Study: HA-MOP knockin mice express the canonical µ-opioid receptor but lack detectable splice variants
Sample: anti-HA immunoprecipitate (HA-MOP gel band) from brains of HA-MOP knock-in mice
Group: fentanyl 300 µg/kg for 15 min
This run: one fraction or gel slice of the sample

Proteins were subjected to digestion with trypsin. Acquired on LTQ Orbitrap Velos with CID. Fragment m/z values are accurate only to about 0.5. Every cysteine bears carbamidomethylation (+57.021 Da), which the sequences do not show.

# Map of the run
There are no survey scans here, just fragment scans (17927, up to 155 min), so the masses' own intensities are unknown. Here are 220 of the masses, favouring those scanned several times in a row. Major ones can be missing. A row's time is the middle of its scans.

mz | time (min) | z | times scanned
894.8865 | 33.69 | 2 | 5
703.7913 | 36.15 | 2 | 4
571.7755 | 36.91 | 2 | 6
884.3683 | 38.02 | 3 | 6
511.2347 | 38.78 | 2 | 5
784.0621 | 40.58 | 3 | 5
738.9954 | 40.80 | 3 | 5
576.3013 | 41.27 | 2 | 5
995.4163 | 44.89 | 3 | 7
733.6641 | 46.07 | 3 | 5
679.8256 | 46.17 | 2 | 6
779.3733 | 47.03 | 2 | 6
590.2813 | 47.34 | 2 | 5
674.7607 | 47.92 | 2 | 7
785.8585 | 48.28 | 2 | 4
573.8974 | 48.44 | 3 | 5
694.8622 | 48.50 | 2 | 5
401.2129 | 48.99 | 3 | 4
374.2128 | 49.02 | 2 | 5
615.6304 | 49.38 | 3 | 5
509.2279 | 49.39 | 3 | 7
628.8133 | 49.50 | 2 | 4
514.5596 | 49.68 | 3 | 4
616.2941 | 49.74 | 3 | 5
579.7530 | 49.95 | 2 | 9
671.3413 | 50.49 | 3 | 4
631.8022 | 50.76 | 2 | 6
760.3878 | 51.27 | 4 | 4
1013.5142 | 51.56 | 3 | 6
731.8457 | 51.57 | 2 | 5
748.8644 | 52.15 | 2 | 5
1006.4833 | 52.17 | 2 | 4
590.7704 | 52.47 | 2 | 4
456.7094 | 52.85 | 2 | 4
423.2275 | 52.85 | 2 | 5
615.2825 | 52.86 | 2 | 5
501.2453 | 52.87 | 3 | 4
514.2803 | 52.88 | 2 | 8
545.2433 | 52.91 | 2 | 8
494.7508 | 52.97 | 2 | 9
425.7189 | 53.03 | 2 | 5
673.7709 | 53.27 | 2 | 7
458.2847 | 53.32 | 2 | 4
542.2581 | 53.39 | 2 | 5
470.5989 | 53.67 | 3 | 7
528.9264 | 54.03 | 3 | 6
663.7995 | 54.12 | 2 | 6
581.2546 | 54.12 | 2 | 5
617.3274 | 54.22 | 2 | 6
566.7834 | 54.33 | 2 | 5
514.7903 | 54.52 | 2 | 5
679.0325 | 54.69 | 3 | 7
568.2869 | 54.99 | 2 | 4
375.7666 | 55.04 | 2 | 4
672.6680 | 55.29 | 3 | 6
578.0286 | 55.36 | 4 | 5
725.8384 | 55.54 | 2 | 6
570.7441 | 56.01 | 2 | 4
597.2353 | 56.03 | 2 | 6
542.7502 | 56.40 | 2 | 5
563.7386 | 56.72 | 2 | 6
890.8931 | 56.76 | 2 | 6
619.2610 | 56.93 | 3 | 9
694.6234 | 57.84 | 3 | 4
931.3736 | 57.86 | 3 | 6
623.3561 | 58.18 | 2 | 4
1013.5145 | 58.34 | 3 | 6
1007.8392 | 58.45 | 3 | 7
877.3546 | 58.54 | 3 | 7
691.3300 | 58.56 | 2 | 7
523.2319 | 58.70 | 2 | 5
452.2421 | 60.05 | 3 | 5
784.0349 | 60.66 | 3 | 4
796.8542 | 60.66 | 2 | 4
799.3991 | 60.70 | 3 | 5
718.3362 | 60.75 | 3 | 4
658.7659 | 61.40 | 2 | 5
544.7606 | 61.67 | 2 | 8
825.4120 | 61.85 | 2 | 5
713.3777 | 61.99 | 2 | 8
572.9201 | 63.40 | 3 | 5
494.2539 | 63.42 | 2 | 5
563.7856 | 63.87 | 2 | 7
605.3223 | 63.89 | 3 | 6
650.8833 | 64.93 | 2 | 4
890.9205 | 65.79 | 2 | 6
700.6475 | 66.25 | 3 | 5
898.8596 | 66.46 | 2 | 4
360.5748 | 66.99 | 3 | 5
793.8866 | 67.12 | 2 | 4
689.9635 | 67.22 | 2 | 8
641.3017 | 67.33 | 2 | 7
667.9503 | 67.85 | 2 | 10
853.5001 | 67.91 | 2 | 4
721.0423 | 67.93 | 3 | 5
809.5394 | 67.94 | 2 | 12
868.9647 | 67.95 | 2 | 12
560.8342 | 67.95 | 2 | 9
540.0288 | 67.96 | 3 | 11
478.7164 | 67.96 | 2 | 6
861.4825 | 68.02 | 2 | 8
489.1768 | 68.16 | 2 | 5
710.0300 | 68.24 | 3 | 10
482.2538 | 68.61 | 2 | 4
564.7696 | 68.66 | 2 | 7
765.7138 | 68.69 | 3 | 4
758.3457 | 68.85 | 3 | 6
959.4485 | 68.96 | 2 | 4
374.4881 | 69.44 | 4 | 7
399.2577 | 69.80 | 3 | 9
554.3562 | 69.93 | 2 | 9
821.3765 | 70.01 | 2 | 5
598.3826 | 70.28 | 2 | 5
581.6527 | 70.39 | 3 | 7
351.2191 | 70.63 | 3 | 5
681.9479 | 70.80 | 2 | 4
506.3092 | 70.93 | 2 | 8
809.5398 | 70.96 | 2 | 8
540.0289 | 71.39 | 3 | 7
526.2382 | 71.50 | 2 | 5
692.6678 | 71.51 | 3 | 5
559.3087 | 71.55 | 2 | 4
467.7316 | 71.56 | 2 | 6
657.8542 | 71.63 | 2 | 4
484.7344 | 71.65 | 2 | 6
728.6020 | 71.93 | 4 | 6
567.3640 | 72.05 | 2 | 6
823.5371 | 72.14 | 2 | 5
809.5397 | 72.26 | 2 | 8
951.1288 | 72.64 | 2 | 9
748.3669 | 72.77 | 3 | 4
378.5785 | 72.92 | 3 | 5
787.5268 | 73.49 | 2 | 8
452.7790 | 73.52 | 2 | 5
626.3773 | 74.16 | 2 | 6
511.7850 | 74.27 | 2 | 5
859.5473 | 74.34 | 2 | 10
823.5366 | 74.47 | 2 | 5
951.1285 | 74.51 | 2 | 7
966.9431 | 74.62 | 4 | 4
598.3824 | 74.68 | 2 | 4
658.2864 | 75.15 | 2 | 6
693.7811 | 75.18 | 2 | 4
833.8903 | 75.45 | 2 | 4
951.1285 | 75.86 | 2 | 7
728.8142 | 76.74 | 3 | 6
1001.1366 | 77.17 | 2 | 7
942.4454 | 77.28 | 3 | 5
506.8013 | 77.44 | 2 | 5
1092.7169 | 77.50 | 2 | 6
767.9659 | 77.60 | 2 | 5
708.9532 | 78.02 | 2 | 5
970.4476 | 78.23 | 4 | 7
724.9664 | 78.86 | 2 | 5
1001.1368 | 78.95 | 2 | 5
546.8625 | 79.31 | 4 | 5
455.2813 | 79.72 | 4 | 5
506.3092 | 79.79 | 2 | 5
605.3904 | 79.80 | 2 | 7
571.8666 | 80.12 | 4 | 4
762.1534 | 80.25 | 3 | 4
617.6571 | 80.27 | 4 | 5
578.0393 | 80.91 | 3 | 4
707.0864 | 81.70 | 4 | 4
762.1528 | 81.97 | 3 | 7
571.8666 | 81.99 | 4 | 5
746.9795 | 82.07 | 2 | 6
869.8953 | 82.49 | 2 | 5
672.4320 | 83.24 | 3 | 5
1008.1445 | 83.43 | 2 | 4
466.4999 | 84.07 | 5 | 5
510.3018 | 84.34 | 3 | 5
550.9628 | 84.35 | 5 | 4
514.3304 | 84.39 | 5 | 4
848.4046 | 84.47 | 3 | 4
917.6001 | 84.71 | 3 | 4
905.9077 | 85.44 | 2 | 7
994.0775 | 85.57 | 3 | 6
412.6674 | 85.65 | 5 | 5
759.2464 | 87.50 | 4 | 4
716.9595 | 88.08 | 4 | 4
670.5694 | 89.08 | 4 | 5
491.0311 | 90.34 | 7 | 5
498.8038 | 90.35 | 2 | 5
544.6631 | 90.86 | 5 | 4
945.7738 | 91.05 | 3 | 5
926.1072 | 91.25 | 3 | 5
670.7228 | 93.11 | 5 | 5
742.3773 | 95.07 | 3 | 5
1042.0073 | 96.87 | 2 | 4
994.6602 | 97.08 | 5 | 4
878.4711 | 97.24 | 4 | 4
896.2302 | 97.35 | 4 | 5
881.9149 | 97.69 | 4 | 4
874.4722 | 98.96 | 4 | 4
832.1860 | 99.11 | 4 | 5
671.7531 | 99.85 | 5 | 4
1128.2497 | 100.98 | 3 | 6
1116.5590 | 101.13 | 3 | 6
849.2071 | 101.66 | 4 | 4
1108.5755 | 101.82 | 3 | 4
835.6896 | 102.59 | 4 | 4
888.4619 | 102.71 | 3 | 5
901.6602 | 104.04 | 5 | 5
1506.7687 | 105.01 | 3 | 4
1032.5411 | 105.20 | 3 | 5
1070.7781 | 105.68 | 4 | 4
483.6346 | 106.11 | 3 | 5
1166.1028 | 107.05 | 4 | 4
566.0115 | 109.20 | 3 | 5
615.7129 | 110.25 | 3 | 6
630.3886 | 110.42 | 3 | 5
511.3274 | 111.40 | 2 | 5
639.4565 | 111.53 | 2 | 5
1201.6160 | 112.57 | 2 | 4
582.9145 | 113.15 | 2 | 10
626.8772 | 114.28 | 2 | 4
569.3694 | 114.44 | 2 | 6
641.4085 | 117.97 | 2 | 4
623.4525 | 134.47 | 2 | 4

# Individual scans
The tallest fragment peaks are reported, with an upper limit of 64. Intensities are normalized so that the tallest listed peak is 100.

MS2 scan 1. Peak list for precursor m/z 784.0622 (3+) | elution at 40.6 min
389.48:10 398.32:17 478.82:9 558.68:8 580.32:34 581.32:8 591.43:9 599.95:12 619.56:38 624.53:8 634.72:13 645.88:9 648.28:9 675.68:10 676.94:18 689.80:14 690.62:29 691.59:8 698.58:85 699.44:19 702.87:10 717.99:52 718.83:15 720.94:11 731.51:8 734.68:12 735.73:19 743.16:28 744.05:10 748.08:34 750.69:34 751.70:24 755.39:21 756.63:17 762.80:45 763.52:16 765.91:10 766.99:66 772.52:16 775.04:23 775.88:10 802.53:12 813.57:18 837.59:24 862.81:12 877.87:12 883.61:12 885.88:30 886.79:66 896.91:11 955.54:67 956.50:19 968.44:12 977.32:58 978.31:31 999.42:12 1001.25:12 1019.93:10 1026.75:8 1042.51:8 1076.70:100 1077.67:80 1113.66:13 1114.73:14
Match: TPPQRPPPQGGPGQPQGM[Oxidation]QPPGK
Estimated probability: 90%
Protein: Synapsin-2 (Syn2, Q64332)
Identified fragments: 398.32 (y4), 955.54 (y9), 619.56 (y12^2), 648.28 (y13^2), 837.59 (y17^2), 885.88 (y18^2), 1076.70 (y21^2), 717.99 (y21^3), 750.69 (y22^3), 580.32 (b5), 999.42 (b9), 1113.66 (b11), 634.72 (b13^2), 698.58 (b14^2), 977.32 (b19^2), 731.51 (y15-H2O^2), 581.32 (b5 13C), 956.50 (y9 13C)

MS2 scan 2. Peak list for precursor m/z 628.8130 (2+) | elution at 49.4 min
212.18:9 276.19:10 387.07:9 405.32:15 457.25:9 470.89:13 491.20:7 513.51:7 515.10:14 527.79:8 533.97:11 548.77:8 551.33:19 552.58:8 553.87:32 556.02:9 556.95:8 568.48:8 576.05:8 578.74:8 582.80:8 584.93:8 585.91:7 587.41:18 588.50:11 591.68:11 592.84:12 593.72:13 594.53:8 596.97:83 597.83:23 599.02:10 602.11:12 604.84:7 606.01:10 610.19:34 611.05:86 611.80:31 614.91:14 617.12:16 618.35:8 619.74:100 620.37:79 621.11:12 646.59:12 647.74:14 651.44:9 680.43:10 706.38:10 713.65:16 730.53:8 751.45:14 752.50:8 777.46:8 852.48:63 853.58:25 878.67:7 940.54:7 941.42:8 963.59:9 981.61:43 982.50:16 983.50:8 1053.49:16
Match: M[Oxidation]KETAEAYLGK
Estimated probability: 99%
Protein: Endoplasmic reticulum chaperone BiP (Hspa5, P20029)
Identified fragments: 551.33 (y5), 680.43 (y6), 751.45 (y7), 852.48 (y8), 981.61 (y9), 491.20 (y9^2), 276.19 (b2), 405.32 (b3), 706.38 (b6), 777.46 (b7), 940.54 (b8), 470.89 (b8^2), 1053.49 (b9), 619.74 (p-H2O^2), 752.50 (y7 13C), 853.58 (y8 13C), 982.50 (y9 13C)

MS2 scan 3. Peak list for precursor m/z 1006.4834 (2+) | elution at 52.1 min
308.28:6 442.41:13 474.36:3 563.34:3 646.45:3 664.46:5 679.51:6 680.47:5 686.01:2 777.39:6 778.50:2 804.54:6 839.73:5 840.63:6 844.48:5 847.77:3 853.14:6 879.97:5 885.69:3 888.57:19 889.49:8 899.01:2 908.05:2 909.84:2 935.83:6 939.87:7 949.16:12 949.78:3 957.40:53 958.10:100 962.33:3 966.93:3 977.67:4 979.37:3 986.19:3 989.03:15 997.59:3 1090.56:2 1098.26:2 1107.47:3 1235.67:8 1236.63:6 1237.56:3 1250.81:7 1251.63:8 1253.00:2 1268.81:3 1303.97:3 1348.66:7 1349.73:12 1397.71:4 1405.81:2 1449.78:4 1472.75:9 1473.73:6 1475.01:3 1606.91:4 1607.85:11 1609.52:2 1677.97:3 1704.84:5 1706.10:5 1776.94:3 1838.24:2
Match: VHAPSATPSTSAQPAS[Phospho]PVAR
Estimated probability: 98%
Protein: SH2 domain-containing protein 3C (Sh2d3c, Q9QZS8)
Identified fragments: 442.41 (y4), 777.39 (y7), 1251.63 (y12), 1348.66 (y13), 1449.78 (y14), 1607.85 (y16), 1704.84 (y17), 853.14 (y17^2), 888.57 (y18^2), 308.28 (b3), 563.34 (b6), 664.46 (b7), 1107.47 (b12), 1235.67 (b13), 679.51 (y7-H3PO4), 1250.81 (y13-H3PO4), 1606.91 (y17-H3PO4), 1677.97 (y18-H3PO4), 908.05 (y19-H3PO4^2), 474.36 (b5-H2O), 646.45 (b7-H2O), 1472.75 (b16-H3PO4), 957.40 (p-H3PO4^2), 997.59 (p-H2O^2), 778.50 (y7 13C), 1236.63 (b13 13C), 1473.73 (b16-H3PO4 13C)

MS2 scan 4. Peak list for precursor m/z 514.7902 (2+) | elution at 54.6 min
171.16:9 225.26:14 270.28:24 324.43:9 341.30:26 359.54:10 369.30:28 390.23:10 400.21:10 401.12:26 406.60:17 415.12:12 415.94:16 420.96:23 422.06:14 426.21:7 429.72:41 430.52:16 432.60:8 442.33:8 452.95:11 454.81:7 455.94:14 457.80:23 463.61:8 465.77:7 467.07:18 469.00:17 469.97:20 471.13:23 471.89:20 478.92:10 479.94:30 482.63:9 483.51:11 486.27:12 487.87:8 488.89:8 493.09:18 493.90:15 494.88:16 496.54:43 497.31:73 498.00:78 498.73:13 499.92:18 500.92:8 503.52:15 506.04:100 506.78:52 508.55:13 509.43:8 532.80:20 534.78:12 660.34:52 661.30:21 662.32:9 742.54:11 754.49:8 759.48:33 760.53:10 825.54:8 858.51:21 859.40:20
Match: VAVVGNVDAGK
Estimated probability: 99%
Protein: GTP-binding protein 1 (Gtpbp1, O08582)
Identified fragments: 390.23 (y4), 660.34 (y7), 759.48 (y8), 858.51 (y9), 429.72 (y9^2), 171.16 (b2), 270.28 (b3), 369.30 (b4), 426.21 (b5), 754.49 (b8), 825.54 (b9), 341.30 (a4), 506.04 (p-H2O^2), 661.30 (y7 13C), 760.53 (y8 13C)

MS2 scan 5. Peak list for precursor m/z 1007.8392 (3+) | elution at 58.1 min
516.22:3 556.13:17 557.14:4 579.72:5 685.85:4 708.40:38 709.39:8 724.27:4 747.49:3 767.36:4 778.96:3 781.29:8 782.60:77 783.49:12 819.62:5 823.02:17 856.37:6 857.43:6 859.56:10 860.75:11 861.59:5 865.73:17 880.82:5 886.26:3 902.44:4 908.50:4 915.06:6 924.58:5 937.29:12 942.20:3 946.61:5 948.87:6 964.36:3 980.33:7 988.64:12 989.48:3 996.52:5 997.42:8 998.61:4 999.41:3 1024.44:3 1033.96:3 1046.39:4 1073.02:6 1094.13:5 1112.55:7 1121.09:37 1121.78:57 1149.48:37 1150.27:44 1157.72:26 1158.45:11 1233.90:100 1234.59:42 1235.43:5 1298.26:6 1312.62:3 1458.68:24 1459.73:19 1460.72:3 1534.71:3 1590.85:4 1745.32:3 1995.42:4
Match: [Gln->pyro-Glu]-QTSQQPAGPPAQQRPPPQGGPPQPGPGPQR
Estimated probability: 90%
Protein: Synapsin-1 (Syn1, O88935)
Identified fragments: 708.40 (y7), 782.60 (y16^2), 860.75 (y17^2), 924.58 (y18^2), 988.64 (y19^2), 1121.09 (y22^2), 1149.48 (y23^2), 1233.90 (y25^2), 823.02 (y25^3), 865.73 (y26^3), 937.29 (y28^3), 556.13 (b5), 724.27 (b7), 781.29 (b8), 1046.39 (b11), 1458.68 (b14), 996.52 (b20^2), 1157.72 (b23^2), 1234.59 (b25^2), 557.14 (b5 13C), 709.39 (y7 13C), 1459.73 (b14 13C)

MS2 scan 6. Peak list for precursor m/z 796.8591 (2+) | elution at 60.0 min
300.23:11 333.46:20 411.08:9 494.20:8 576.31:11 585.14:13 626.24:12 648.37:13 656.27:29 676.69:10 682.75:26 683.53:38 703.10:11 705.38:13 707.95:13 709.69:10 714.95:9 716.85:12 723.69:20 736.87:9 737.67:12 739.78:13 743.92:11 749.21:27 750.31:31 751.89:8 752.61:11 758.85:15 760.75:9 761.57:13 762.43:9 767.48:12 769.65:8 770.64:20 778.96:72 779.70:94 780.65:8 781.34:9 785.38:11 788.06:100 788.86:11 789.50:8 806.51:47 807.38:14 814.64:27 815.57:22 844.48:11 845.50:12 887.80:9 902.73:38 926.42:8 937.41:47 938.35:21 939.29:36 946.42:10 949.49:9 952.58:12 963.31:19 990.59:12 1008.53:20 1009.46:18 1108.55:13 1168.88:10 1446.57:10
Match: VEQDLAMGTDAEGEK
Estimated probability: 99%
Protein: Syntaxin-binding protein 1 (Stxbp1, O08599)
Identified fragments: 333.46 (y3), 648.37 (y6), 749.21 (y7), 806.51 (y8), 937.41 (y9), 1008.53 (y10), 585.14 (b5), 656.27 (b6), 844.48 (b8), 1446.57 (b14), 789.50 (y8-NH3), 990.59 (y10-H2O), 788.06 (p-H2O^2), 807.38 (y8 13C), 938.35 (y9 13C)

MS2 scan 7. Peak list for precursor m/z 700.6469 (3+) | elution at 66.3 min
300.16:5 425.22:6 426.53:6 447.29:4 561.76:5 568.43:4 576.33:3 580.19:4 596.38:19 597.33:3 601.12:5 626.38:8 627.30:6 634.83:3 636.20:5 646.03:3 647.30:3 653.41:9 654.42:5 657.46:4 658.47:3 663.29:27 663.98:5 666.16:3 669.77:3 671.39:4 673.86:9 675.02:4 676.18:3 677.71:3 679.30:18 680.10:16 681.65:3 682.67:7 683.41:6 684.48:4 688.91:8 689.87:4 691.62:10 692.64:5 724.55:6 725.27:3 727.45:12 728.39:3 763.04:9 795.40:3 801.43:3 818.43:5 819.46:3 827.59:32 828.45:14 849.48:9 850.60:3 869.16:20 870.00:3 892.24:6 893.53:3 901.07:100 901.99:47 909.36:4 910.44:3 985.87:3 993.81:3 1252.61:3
Match: LWM[Oxidation]EAM[Oxidation]DGREPVYNSNR
Estimated probability: 99%
Protein: Rho GTPase-activating protein 26 (Arhgap26, Q6ZQ82)
Identified fragments: 653.41 (y5), 849.48 (y7), 596.38 (y10^2), 727.45 (y12^2), 763.04 (y13^2), 827.59 (y14^2), 901.07 (y15^2), 663.29 (y16^3), 300.16 (b2), 447.29 (b3), 576.33 (b4), 647.30 (b5), 909.36 (b7), 561.76 (b9^2), 626.38 (b10^2), 724.55 (b12^2), 654.42 (y5 13C), 850.60 (y7 13C), 910.44 (b7 13C)

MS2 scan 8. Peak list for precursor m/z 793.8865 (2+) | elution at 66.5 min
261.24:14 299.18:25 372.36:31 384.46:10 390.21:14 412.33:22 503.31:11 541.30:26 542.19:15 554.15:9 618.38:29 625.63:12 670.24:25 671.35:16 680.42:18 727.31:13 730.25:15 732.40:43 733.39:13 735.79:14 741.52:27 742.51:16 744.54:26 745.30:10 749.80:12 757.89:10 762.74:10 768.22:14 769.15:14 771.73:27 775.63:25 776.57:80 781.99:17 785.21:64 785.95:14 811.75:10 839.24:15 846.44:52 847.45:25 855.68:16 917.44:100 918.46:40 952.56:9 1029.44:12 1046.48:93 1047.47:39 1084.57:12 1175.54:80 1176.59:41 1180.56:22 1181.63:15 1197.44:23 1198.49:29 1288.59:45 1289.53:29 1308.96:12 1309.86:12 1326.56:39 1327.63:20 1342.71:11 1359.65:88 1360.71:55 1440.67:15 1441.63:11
Match: VQALEEANNDLENK
Estimated probability: 99%
Protein: Keratin, type I cytoskeletal 9 (KRT9, P35527, Homo sapiens) (or a close relative), a common contaminant
Identified fragments: 261.24 (y2), 390.21 (y3), 503.31 (y4), 618.38 (y5), 732.40 (y6), 846.44 (y7), 917.44 (y8), 1046.48 (y9), 1175.54 (y10), 1288.59 (y11), 1359.65 (y12), 680.42 (y12^2), 744.54 (y13^2), 299.18 (b3), 412.33 (b4), 541.30 (b5), 670.24 (b6), 741.52 (b7), 1084.57 (b10), 1197.44 (b11), 1326.56 (b12), 1440.67 (b13), 1029.44 (y9-NH3), 1180.56 (b11-NH3), 785.21 (p-H2O^2), 733.39 (y6 13C), 742.51 (b7 13C), 847.45 (y7 13C), 918.46 (y8 13C), 1047.47 (y9 13C), 1176.59 (y10 13C), 1181.63 (b11-NH3 13C), 1289.53 (y11 13C), 1327.63 (b12 13C), 1360.71 (y12 13C), 1441.63 (b13 13C)

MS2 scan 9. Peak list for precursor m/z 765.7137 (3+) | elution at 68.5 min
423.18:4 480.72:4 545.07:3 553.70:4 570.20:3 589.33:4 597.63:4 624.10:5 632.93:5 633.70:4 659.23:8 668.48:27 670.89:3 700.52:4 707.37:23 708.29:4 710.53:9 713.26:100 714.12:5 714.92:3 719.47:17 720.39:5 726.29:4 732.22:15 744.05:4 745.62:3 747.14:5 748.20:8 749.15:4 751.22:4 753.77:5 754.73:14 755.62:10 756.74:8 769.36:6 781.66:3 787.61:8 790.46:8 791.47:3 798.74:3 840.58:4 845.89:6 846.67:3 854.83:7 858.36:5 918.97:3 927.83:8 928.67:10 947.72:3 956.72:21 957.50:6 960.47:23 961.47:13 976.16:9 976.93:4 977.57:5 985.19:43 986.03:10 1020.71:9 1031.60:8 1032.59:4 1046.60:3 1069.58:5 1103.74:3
Match: TGPAGGFQAAPHTAAPYSQAAPAR
Estimated probability: 99%
Protein: Rabphilin-3A (Rph3a, P47708)
Identified fragments: 700.52 (y7), 960.47 (y9), 1031.60 (y10), 670.89 (y13^2), 719.47 (y14^2), 790.46 (y16^2), 927.83 (y18^2), 956.72 (y19^2), 985.19 (y20^2), 1020.71 (y21^2), 713.26 (y22^3), 732.22 (y23^3), 787.61 (b9), 858.36 (b10), 632.93 (b14^2), 668.48 (b15^2), 710.53 (y14-H2O^2), 976.16 (y20-H2O^2), 961.47 (y9 13C), 1032.59 (y10 13C)

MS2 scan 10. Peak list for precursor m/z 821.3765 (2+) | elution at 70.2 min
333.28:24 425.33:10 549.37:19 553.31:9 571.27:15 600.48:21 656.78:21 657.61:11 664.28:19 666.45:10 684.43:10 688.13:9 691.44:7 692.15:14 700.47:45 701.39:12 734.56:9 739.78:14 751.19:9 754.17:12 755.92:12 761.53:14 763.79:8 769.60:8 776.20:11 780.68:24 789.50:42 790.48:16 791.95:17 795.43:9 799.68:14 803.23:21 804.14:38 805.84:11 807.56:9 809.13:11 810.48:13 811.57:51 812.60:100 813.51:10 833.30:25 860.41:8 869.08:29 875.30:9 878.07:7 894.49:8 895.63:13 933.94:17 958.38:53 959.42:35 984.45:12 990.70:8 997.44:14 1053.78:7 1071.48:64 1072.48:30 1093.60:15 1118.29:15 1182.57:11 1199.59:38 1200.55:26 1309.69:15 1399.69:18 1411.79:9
Match: IESIQLM[Oxidation]M[Oxidation]DSETGR
Estimated probability: 99%
Protein: RNA-binding protein 39 (Rbm39, Q8VH51)
Identified fragments: 333.28 (y3), 549.37 (y5), 664.28 (y6), 811.57 (y7), 958.38 (y8), 1071.48 (y9), 1199.59 (y10), 600.48 (y10^2), 656.78 (y11^2), 1399.69 (y12), 700.47 (y12^2), 571.27 (b5), 684.43 (b6), 1093.60 (b9), 1309.69 (b11), 1182.57 (y10-NH3), 691.44 (y12-H2O^2), 425.33 (b4-H2O), 553.31 (b5-H2O), 666.45 (b6-H2O), 812.60 (p-H2O^2), 959.42 (y8 13C), 1072.48 (y9 13C), 1200.55 (y10 13C)

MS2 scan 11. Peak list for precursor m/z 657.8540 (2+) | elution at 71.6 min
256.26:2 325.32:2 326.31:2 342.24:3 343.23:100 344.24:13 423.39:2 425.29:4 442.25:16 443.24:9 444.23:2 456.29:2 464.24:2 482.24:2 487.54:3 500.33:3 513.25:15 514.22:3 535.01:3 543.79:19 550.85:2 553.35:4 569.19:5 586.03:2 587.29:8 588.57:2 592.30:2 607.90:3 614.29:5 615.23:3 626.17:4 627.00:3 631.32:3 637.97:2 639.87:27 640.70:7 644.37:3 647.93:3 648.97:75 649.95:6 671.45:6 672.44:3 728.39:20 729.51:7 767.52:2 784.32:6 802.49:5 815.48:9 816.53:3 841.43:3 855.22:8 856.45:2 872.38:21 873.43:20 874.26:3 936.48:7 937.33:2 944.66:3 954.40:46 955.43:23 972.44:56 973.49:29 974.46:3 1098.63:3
Match: LDLTGSGGTAVPAR
Estimated probability: 99%
Protein: Heat shock 70 kDa protein 12A (Hspa12a, Q8K0U4)
Identified fragments: 343.23 (y3), 442.25 (y4), 513.25 (y5), 614.29 (y6), 671.45 (y7), 728.39 (y8), 815.48 (y9), 872.38 (y10), 973.49 (y11), 543.79 (y12^2), 342.24 (b3), 443.24 (b4), 500.33 (b5), 587.29 (b6), 644.37 (b7), 802.49 (b9), 873.43 (b10), 972.44 (b11), 482.24 (b5-H2O), 569.19 (b6-H2O), 784.32 (b9-H2O), 954.40 (b11-H2O), 648.97 (p-H2O^2), 444.23 (b4 13C), 514.22 (y5 13C), 615.23 (y6 13C), 672.44 (y7 13C), 729.51 (y8 13C), 816.53 (y9 13C), 874.26 (b10 13C), 955.43 (b11-H2O 13C), 974.46 (y11 13C)

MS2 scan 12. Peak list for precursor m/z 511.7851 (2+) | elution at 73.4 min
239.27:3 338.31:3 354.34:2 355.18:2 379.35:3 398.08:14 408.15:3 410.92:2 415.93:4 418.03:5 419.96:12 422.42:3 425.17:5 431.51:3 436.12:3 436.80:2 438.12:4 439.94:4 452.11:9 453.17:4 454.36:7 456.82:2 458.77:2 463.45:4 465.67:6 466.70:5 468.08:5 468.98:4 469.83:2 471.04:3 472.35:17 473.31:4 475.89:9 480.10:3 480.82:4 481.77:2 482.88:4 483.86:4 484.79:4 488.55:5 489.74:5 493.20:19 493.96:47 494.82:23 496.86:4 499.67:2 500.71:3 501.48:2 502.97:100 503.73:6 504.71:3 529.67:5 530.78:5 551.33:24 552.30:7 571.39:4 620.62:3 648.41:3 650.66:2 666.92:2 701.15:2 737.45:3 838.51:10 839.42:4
Match: ALTSVVNYR
Estimated probability: 99%
Protein: Cullin-2 (Cul2, Q9D4H8)
Identified fragments: 338.31 (y2), 452.11 (y3), 551.33 (y4), 737.45 (y6), 838.51 (y7), 419.96 (y7^2), 472.35 (b5), 571.39 (b6), 454.36 (b5-H2O), 502.97 (p-H2O^2), 453.17 (y3 13C), 473.31 (b5 13C), 552.30 (y4 13C), 839.42 (y7 13C)

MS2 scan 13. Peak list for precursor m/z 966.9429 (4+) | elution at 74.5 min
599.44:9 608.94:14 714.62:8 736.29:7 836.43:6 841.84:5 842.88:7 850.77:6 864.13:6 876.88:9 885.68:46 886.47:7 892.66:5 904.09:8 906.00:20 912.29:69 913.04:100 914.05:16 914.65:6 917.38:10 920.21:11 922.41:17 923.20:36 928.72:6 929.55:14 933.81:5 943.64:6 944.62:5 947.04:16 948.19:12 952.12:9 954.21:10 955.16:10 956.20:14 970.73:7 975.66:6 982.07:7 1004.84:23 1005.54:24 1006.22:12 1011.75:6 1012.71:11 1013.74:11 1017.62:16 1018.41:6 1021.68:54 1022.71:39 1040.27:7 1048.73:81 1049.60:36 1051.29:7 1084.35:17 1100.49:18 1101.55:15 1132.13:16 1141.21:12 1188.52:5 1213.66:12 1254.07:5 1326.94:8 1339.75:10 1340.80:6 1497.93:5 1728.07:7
Match: DLDENEVERPEEENASANPPSGIEEEAAEN[Deamidated]GVAKPK
Estimated probability: 80%
Protein: Pre-mRNA 3'-end-processing factor FIP1 (Fip1l1, Q9D824), if the peptide is right
Identified fragments: 599.44 (y6), 714.62 (y7), 914.65 (y9), 864.13 (y17^2), 912.29 (y18^2), 608.94 (y18^3), 1004.84 (y20^2), 1048.73 (y21^2), 1084.35 (y22^2), 1141.21 (y23^2), 1017.62 (y29^3), 1100.49 (b9), 885.68 (b15^2), 1021.68 (b18^2), 1012.71 (b18-H2O^2), 1101.55 (b9 13C)

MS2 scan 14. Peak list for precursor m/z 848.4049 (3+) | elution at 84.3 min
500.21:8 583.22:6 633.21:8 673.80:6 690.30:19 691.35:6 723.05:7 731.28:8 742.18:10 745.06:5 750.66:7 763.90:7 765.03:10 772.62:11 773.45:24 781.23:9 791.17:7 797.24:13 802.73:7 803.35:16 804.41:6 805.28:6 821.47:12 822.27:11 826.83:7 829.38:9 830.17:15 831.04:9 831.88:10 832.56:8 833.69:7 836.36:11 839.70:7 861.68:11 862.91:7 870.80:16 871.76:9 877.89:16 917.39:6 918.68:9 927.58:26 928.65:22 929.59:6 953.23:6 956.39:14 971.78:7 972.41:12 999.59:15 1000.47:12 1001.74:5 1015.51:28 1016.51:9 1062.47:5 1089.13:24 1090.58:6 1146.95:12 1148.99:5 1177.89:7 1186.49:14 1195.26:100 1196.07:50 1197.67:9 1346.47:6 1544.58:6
Match: GPPDFSSDEEREPTPVLGSGASVGR
Estimated probability: 99%
Protein: Lamina-associated polypeptide 2, isoforms alpha/zeta (Tmpo, Q61033)
Identified fragments: 633.21 (y7), 690.30 (y8), 500.21 (y11^2), 1197.67 (y13), 742.18 (y15^2), 972.41 (y19^2), 1015.51 (y20^2), 1089.13 (y21^2), 1146.95 (y22^2), 765.03 (y22^3), 1195.26 (y23^2), 1346.47 (b12), 673.80 (b12^2), 1544.58 (b14), 821.47 (b15^2), 927.58 (b17^2), 956.39 (b18^2), 583.22 (b6-H2O), 763.90 (b14-H2O^2), 918.68 (b17-H2O^2), 803.35 (y9 or b8), 870.80 (b16^2 or y17^2), 999.59 (y11 or b19^2), 691.35 (y8 13C)

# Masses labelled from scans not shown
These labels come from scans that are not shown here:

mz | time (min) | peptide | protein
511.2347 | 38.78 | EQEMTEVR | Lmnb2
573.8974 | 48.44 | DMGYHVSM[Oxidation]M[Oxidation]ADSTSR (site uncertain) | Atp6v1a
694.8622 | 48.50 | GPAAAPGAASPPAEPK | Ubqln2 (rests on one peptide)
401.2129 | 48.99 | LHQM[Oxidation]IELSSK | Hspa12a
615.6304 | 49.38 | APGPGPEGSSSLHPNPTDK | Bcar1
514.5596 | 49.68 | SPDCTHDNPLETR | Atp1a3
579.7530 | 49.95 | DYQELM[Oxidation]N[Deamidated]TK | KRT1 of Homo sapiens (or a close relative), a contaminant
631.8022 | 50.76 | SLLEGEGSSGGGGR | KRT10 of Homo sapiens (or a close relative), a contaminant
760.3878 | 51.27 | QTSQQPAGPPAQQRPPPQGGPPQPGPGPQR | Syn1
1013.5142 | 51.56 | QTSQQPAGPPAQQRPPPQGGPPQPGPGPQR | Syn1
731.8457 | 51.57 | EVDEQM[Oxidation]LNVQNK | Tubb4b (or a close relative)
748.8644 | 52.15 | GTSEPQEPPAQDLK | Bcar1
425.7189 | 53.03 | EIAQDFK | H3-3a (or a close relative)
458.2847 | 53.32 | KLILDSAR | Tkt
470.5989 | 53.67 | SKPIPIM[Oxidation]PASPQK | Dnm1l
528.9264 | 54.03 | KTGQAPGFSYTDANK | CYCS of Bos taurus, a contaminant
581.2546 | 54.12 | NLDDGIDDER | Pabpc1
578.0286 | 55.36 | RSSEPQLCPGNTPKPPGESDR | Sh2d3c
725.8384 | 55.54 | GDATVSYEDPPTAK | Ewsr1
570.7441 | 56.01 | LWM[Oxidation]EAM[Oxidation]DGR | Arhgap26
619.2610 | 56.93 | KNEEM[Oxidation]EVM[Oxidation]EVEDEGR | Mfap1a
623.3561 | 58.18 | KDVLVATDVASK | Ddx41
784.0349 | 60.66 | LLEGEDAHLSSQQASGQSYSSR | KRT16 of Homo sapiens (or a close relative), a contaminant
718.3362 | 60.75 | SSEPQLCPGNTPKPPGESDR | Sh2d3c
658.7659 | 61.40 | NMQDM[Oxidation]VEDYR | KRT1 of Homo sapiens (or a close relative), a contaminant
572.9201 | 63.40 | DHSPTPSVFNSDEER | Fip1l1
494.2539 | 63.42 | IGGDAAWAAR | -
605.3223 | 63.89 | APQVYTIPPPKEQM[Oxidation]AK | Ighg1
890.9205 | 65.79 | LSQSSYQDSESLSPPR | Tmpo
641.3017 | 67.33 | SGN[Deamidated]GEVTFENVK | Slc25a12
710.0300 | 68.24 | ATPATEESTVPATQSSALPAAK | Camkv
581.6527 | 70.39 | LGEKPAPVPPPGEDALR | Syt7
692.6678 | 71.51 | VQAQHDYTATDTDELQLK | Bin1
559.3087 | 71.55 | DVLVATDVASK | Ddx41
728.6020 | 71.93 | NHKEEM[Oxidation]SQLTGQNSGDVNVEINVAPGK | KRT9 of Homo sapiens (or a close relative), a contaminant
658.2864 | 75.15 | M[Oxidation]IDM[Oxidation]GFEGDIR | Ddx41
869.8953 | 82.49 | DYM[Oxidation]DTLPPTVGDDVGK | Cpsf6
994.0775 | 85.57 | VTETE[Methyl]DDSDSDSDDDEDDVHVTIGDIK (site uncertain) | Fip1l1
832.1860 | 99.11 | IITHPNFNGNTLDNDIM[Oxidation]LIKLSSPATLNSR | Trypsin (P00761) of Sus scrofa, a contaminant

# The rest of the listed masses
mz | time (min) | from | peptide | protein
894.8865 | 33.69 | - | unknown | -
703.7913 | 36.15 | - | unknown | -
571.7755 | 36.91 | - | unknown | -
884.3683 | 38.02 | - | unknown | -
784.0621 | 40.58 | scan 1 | TPPQRPPPQGGPGQPQGM[Oxidation]QPPGK | Syn2
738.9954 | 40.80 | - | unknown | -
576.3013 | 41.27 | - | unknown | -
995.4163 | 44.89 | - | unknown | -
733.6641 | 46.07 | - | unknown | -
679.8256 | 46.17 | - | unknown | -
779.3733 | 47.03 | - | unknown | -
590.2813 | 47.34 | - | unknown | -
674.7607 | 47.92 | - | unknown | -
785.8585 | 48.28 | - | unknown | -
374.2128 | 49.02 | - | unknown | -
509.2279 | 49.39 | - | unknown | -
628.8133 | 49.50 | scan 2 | M[Oxidation]KETAEAYLGK | Hspa5
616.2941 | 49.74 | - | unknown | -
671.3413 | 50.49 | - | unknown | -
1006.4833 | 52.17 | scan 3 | VHAPSATPSTSAQPAS[Phospho]PVAR | Sh2d3c
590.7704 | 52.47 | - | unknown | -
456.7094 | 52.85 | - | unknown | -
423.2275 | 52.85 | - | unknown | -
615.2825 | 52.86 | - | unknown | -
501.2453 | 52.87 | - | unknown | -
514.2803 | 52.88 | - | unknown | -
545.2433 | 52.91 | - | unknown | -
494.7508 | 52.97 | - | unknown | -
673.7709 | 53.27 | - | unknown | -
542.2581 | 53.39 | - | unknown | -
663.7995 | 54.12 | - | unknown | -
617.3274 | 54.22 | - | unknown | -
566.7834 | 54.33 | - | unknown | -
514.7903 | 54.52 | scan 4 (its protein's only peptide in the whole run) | VAVVGNVDAGK | Gtpbp1 (rests on one peptide)
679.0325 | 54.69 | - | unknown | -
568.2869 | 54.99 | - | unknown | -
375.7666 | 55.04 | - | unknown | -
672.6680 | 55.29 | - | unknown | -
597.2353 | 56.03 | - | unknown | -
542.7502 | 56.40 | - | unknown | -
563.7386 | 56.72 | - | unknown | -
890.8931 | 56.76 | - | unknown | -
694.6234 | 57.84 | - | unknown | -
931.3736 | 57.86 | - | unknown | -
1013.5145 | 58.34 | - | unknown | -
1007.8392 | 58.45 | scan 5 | [Gln->pyro-Glu]-QTSQQPAGPPAQQRPPPQGGPPQPGPGPQR | Syn1
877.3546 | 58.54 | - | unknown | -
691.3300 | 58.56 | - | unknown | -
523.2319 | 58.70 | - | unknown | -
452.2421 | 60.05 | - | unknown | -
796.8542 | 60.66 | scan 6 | VEQDLAMGTDAEGEK | Stxbp1
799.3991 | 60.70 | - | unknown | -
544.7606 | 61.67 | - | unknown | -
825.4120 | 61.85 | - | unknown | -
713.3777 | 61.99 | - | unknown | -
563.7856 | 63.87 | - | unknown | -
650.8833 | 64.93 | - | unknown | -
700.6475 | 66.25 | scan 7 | LWM[Oxidation]EAM[Oxidation]DGREPVYNSNR | Arhgap26
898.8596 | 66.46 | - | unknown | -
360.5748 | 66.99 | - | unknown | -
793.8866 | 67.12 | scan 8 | VQALEEANNDLENK | KRT9 of Homo sapiens (or a close relative), a contaminant
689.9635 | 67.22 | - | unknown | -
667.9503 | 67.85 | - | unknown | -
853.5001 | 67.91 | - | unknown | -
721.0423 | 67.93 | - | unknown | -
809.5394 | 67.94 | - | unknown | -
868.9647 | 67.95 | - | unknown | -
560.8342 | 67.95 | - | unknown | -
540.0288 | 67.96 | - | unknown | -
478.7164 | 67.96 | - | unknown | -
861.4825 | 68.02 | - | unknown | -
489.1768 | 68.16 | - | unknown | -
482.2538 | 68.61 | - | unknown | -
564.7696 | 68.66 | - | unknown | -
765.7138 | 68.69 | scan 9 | TGPAGGFQAAPHTAAPYSQAAPAR | Rph3a
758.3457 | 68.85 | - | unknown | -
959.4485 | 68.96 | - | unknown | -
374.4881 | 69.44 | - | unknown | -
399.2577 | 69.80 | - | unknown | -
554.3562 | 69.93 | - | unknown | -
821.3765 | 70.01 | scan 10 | IESIQLM[Oxidation]M[Oxidation]DSETGR | Rbm39
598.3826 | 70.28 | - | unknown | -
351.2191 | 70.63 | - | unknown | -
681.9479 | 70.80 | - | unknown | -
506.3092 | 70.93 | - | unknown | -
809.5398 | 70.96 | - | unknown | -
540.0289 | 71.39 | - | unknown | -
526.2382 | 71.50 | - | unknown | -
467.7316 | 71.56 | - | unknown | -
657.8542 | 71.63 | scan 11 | LDLTGSGGTAVPAR | Hspa12a
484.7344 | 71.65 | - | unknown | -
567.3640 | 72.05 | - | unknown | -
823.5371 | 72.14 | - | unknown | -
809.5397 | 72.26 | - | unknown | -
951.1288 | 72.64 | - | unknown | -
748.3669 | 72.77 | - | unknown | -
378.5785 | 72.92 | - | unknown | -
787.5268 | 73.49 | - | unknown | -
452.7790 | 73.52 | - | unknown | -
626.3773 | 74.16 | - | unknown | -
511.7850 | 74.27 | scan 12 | ALTSVVNYR | Cul2
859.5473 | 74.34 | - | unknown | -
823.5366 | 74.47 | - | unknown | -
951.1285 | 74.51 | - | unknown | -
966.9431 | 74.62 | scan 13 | DLDENEVERPEEENASANPPSGIEEEAAEN[Deamidated]GVAKPK (uncertain) | Fip1l1, if the peptide is right
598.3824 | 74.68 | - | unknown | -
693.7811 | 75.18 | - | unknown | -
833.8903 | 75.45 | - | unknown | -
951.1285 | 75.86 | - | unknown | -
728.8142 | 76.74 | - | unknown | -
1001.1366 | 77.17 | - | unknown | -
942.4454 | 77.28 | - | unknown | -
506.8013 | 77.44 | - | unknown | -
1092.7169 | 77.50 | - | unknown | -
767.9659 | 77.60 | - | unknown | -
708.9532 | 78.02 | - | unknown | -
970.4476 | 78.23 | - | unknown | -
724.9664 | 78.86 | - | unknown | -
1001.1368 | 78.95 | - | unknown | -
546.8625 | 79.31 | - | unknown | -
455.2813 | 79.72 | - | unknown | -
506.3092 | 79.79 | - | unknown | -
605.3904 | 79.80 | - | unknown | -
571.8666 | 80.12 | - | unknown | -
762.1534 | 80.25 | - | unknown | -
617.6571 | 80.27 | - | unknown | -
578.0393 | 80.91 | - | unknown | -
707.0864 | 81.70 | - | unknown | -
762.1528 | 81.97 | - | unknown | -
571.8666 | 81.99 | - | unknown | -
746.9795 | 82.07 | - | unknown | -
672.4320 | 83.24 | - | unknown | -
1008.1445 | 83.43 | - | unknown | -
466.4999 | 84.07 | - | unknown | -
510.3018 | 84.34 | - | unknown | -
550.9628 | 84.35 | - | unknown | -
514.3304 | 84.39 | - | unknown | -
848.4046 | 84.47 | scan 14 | GPPDFSSDEEREPTPVLGSGASVGR | Tmpo
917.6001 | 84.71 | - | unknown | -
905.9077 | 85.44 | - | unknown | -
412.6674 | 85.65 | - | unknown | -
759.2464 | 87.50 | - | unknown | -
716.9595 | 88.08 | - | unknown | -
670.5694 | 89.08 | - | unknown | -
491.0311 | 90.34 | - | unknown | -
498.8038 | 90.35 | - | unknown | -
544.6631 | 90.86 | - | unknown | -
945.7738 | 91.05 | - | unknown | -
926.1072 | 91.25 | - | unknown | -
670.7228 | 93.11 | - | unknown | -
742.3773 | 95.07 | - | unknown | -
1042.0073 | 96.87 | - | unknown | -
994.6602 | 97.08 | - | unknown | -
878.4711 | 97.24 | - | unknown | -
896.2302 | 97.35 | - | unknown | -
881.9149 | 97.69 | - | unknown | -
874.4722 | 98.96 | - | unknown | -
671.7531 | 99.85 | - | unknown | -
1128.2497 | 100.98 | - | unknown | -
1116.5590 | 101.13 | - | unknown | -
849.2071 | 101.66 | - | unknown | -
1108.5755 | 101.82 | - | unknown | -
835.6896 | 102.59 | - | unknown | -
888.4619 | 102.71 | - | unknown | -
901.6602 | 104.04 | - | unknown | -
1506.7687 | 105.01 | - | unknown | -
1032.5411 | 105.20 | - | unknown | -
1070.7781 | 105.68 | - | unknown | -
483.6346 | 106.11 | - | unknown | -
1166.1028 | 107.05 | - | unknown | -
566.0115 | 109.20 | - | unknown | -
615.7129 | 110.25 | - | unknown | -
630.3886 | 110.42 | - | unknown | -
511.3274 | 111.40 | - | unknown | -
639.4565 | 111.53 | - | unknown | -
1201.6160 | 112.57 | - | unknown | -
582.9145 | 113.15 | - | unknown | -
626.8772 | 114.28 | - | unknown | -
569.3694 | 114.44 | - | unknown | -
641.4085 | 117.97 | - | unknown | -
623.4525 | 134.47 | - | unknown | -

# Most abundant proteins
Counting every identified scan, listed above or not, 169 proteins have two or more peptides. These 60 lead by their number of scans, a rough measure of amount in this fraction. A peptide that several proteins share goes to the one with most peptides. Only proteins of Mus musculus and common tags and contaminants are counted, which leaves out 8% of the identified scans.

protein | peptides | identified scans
Trypsin (P00761, Sus scrofa), a common contaminant | 20 | 258
Keratin, type II cytoskeletal 1 (KRT1, P04264, Homo sapiens), a common contaminant | 38 | 123
Lamin-B1 (Lmnb1, P14733) | 45 | 97
Keratin, type I cytoskeletal 9 (KRT9, P35527, Homo sapiens), a common contaminant | 32 | 88
Heat shock cognate 71 kDa protein (Hspa8, P63017) | 32 | 82
Lamin-B2 (Lmnb2, P21619) | 34 | 80
Synapsin-1 (Syn1, O88935) | 23 | 79
Vesicle-fusing ATPase (Nsf, P46460) | 41 | 74
Electrogenic aspartate/glutamate antiporter SLC25A12, mitochondrial (Slc25a12, Q8BH59) | 31 | 67
Pre-mRNA 3'-end-processing factor FIP1 (Fip1l1, Q9D824) | 17 | 63
Albumin (Alb, P07724) | 32 | 61
Keratin, type I cytoskeletal 10 (KRT10, P13645, Homo sapiens), a common contaminant | 30 | 61
Prelamin-A/C (Lmna, P48678) | 28 | 53
Neurofilament light polypeptide (Nefl, P08551) | 29 | 52
Albumin (ALB, P02769, Bos taurus), a common contaminant | 31 | 49
Keratin, type II cytoskeletal 2 epidermal (KRT2, P35908, Homo sapiens), a common contaminant | 26 | 46
V-type proton ATPase catalytic subunit A (Atp6v1a, P50516) | 24 | 46
SH2 domain-containing protein 3C (Sh2d3c, Q9QZS8) | 26 | 43
Rho GTPase-activating protein 26 (Arhgap26, Q6ZQ82) | 23 | 42
Stress-70 protein, mitochondrial (Hspa9, P38647) | 21 | 41
Heat shock 70 kDa protein 12A (Hspa12a, Q8K0U4) | 23 | 40
Aconitate hydratase, mitochondrial (Aco2, Q99KI0) | 23 | 40
Probable ATP-dependent RNA helicase DDX41 (Ddx41, Q91VN6) | 24 | 39
Tripartite motif-containing protein 3 (Trim3, Q9R1R2) | 19 | 34
Microfibrillar-associated protein 1A (Mfap1a, C0HKD8) | 14 | 34
Endoplasmic reticulum chaperone BiP (Hspa5, P20029) | 21 | 32
Guanine nucleotide-binding protein-like 3 (Gnl3, Q8CI11) | 14 | 32
Excitatory amino acid transporter 2 (Slc1a2, P43006) | 11 | 32
CaM kinase-like vesicle-associated protein (Camkv, Q3UHL1) | 13 | 31
Immunoglobulin heavy constant mu (Ighm, P01872) | 15 | 30
Ig gamma-1 chain C region, membrane-bound form (Ighg1, P01869) | 9 | 29
Cleavage and polyadenylation specificity factor subunit 3 (Cpsf3, Q9QXK7) | 18 | 28
Embryonal Fyn-associated substrate (Efs, Q64355) | 16 | 28
ATP-dependent RNA helicase DDX3X (Ddx3x, Q62167) | 18 | 26
Keratin, type II cytoskeletal 5 (KRT5, P13647, Homo sapiens), a common contaminant | 15 | 25
MICOS complex subunit Mic60 (Immt, Q8CAQ8) | 17 | 24
Protein-glutamine gamma-glutamyltransferase 2 (Tgm2, P21981) | 17 | 24
Dihydropyrimidinase-related protein 2 (Dpysl2, O08553) | 15 | 24
Neurochondrin (Ncdn, Q9Z0E0) | 14 | 23
Lamina-associated polypeptide 2, isoforms alpha/zeta (Tmpo, Q61033) | 13 | 23
Luc7-like protein 3 (Luc7l3, Q5SUF2) | 10 | 23
Serine/threonine-protein kinase DCLK1 (Dclk1, Q9JLM8) | 15 | 22
NADH-ubiquinone oxidoreductase 75 kDa subunit, mitochondrial (Ndufs1, Q91VD9) | 14 | 22
Syntaxin-binding protein 1 (Stxbp1, O08599) | 13 | 22
Protein kinase C gamma type (Prkcg, P63318) | 12 | 21
Cleavage and polyadenylation specificity factor subunit 6 (Cpsf6, Q6NVF9) | 9 | 21
Myristoylated alanine-rich C-kinase substrate (Marcks, P26645) | 7 | 21
Keratin, type I cytoskeletal 14 (KRT14, P02533, Homo sapiens), a common contaminant | 11 | 20
Hornerin (HRNR, Q86YZ3, Homo sapiens), a common contaminant | 8 | 19
Probable ATP-dependent RNA helicase DHX35 (Dhx35, A2ACQ1) | 11 | 18
Synapsin-2 (Syn2, Q64332) | 10 | 18
Zinc finger protein Eos (Ikzf4, Q8C208) | 10 | 17
RNA-binding protein 39 (Rbm39, Q8VH51) | 9 | 17
Breast cancer anti-estrogen resistance protein 1 (Bcar1, Q61140) | 8 | 17
Putative RNA-binding protein Luc7-like 2 (Luc7l2, Q7TNC4) | 10 | 16
Serotransferrin (Tf, Q921I1) | 8 | 16
Polyadenylate-binding protein 1 (Pabpc1, P29341) | 7 | 16
Transketolase (Tkt, P40142) | 12 | 15
Dynamin-1-like protein (Dnm1l, Q8K1M6) | 11 | 15
TP53-binding protein 1 (Tp53bp1, P70399) | 10 | 15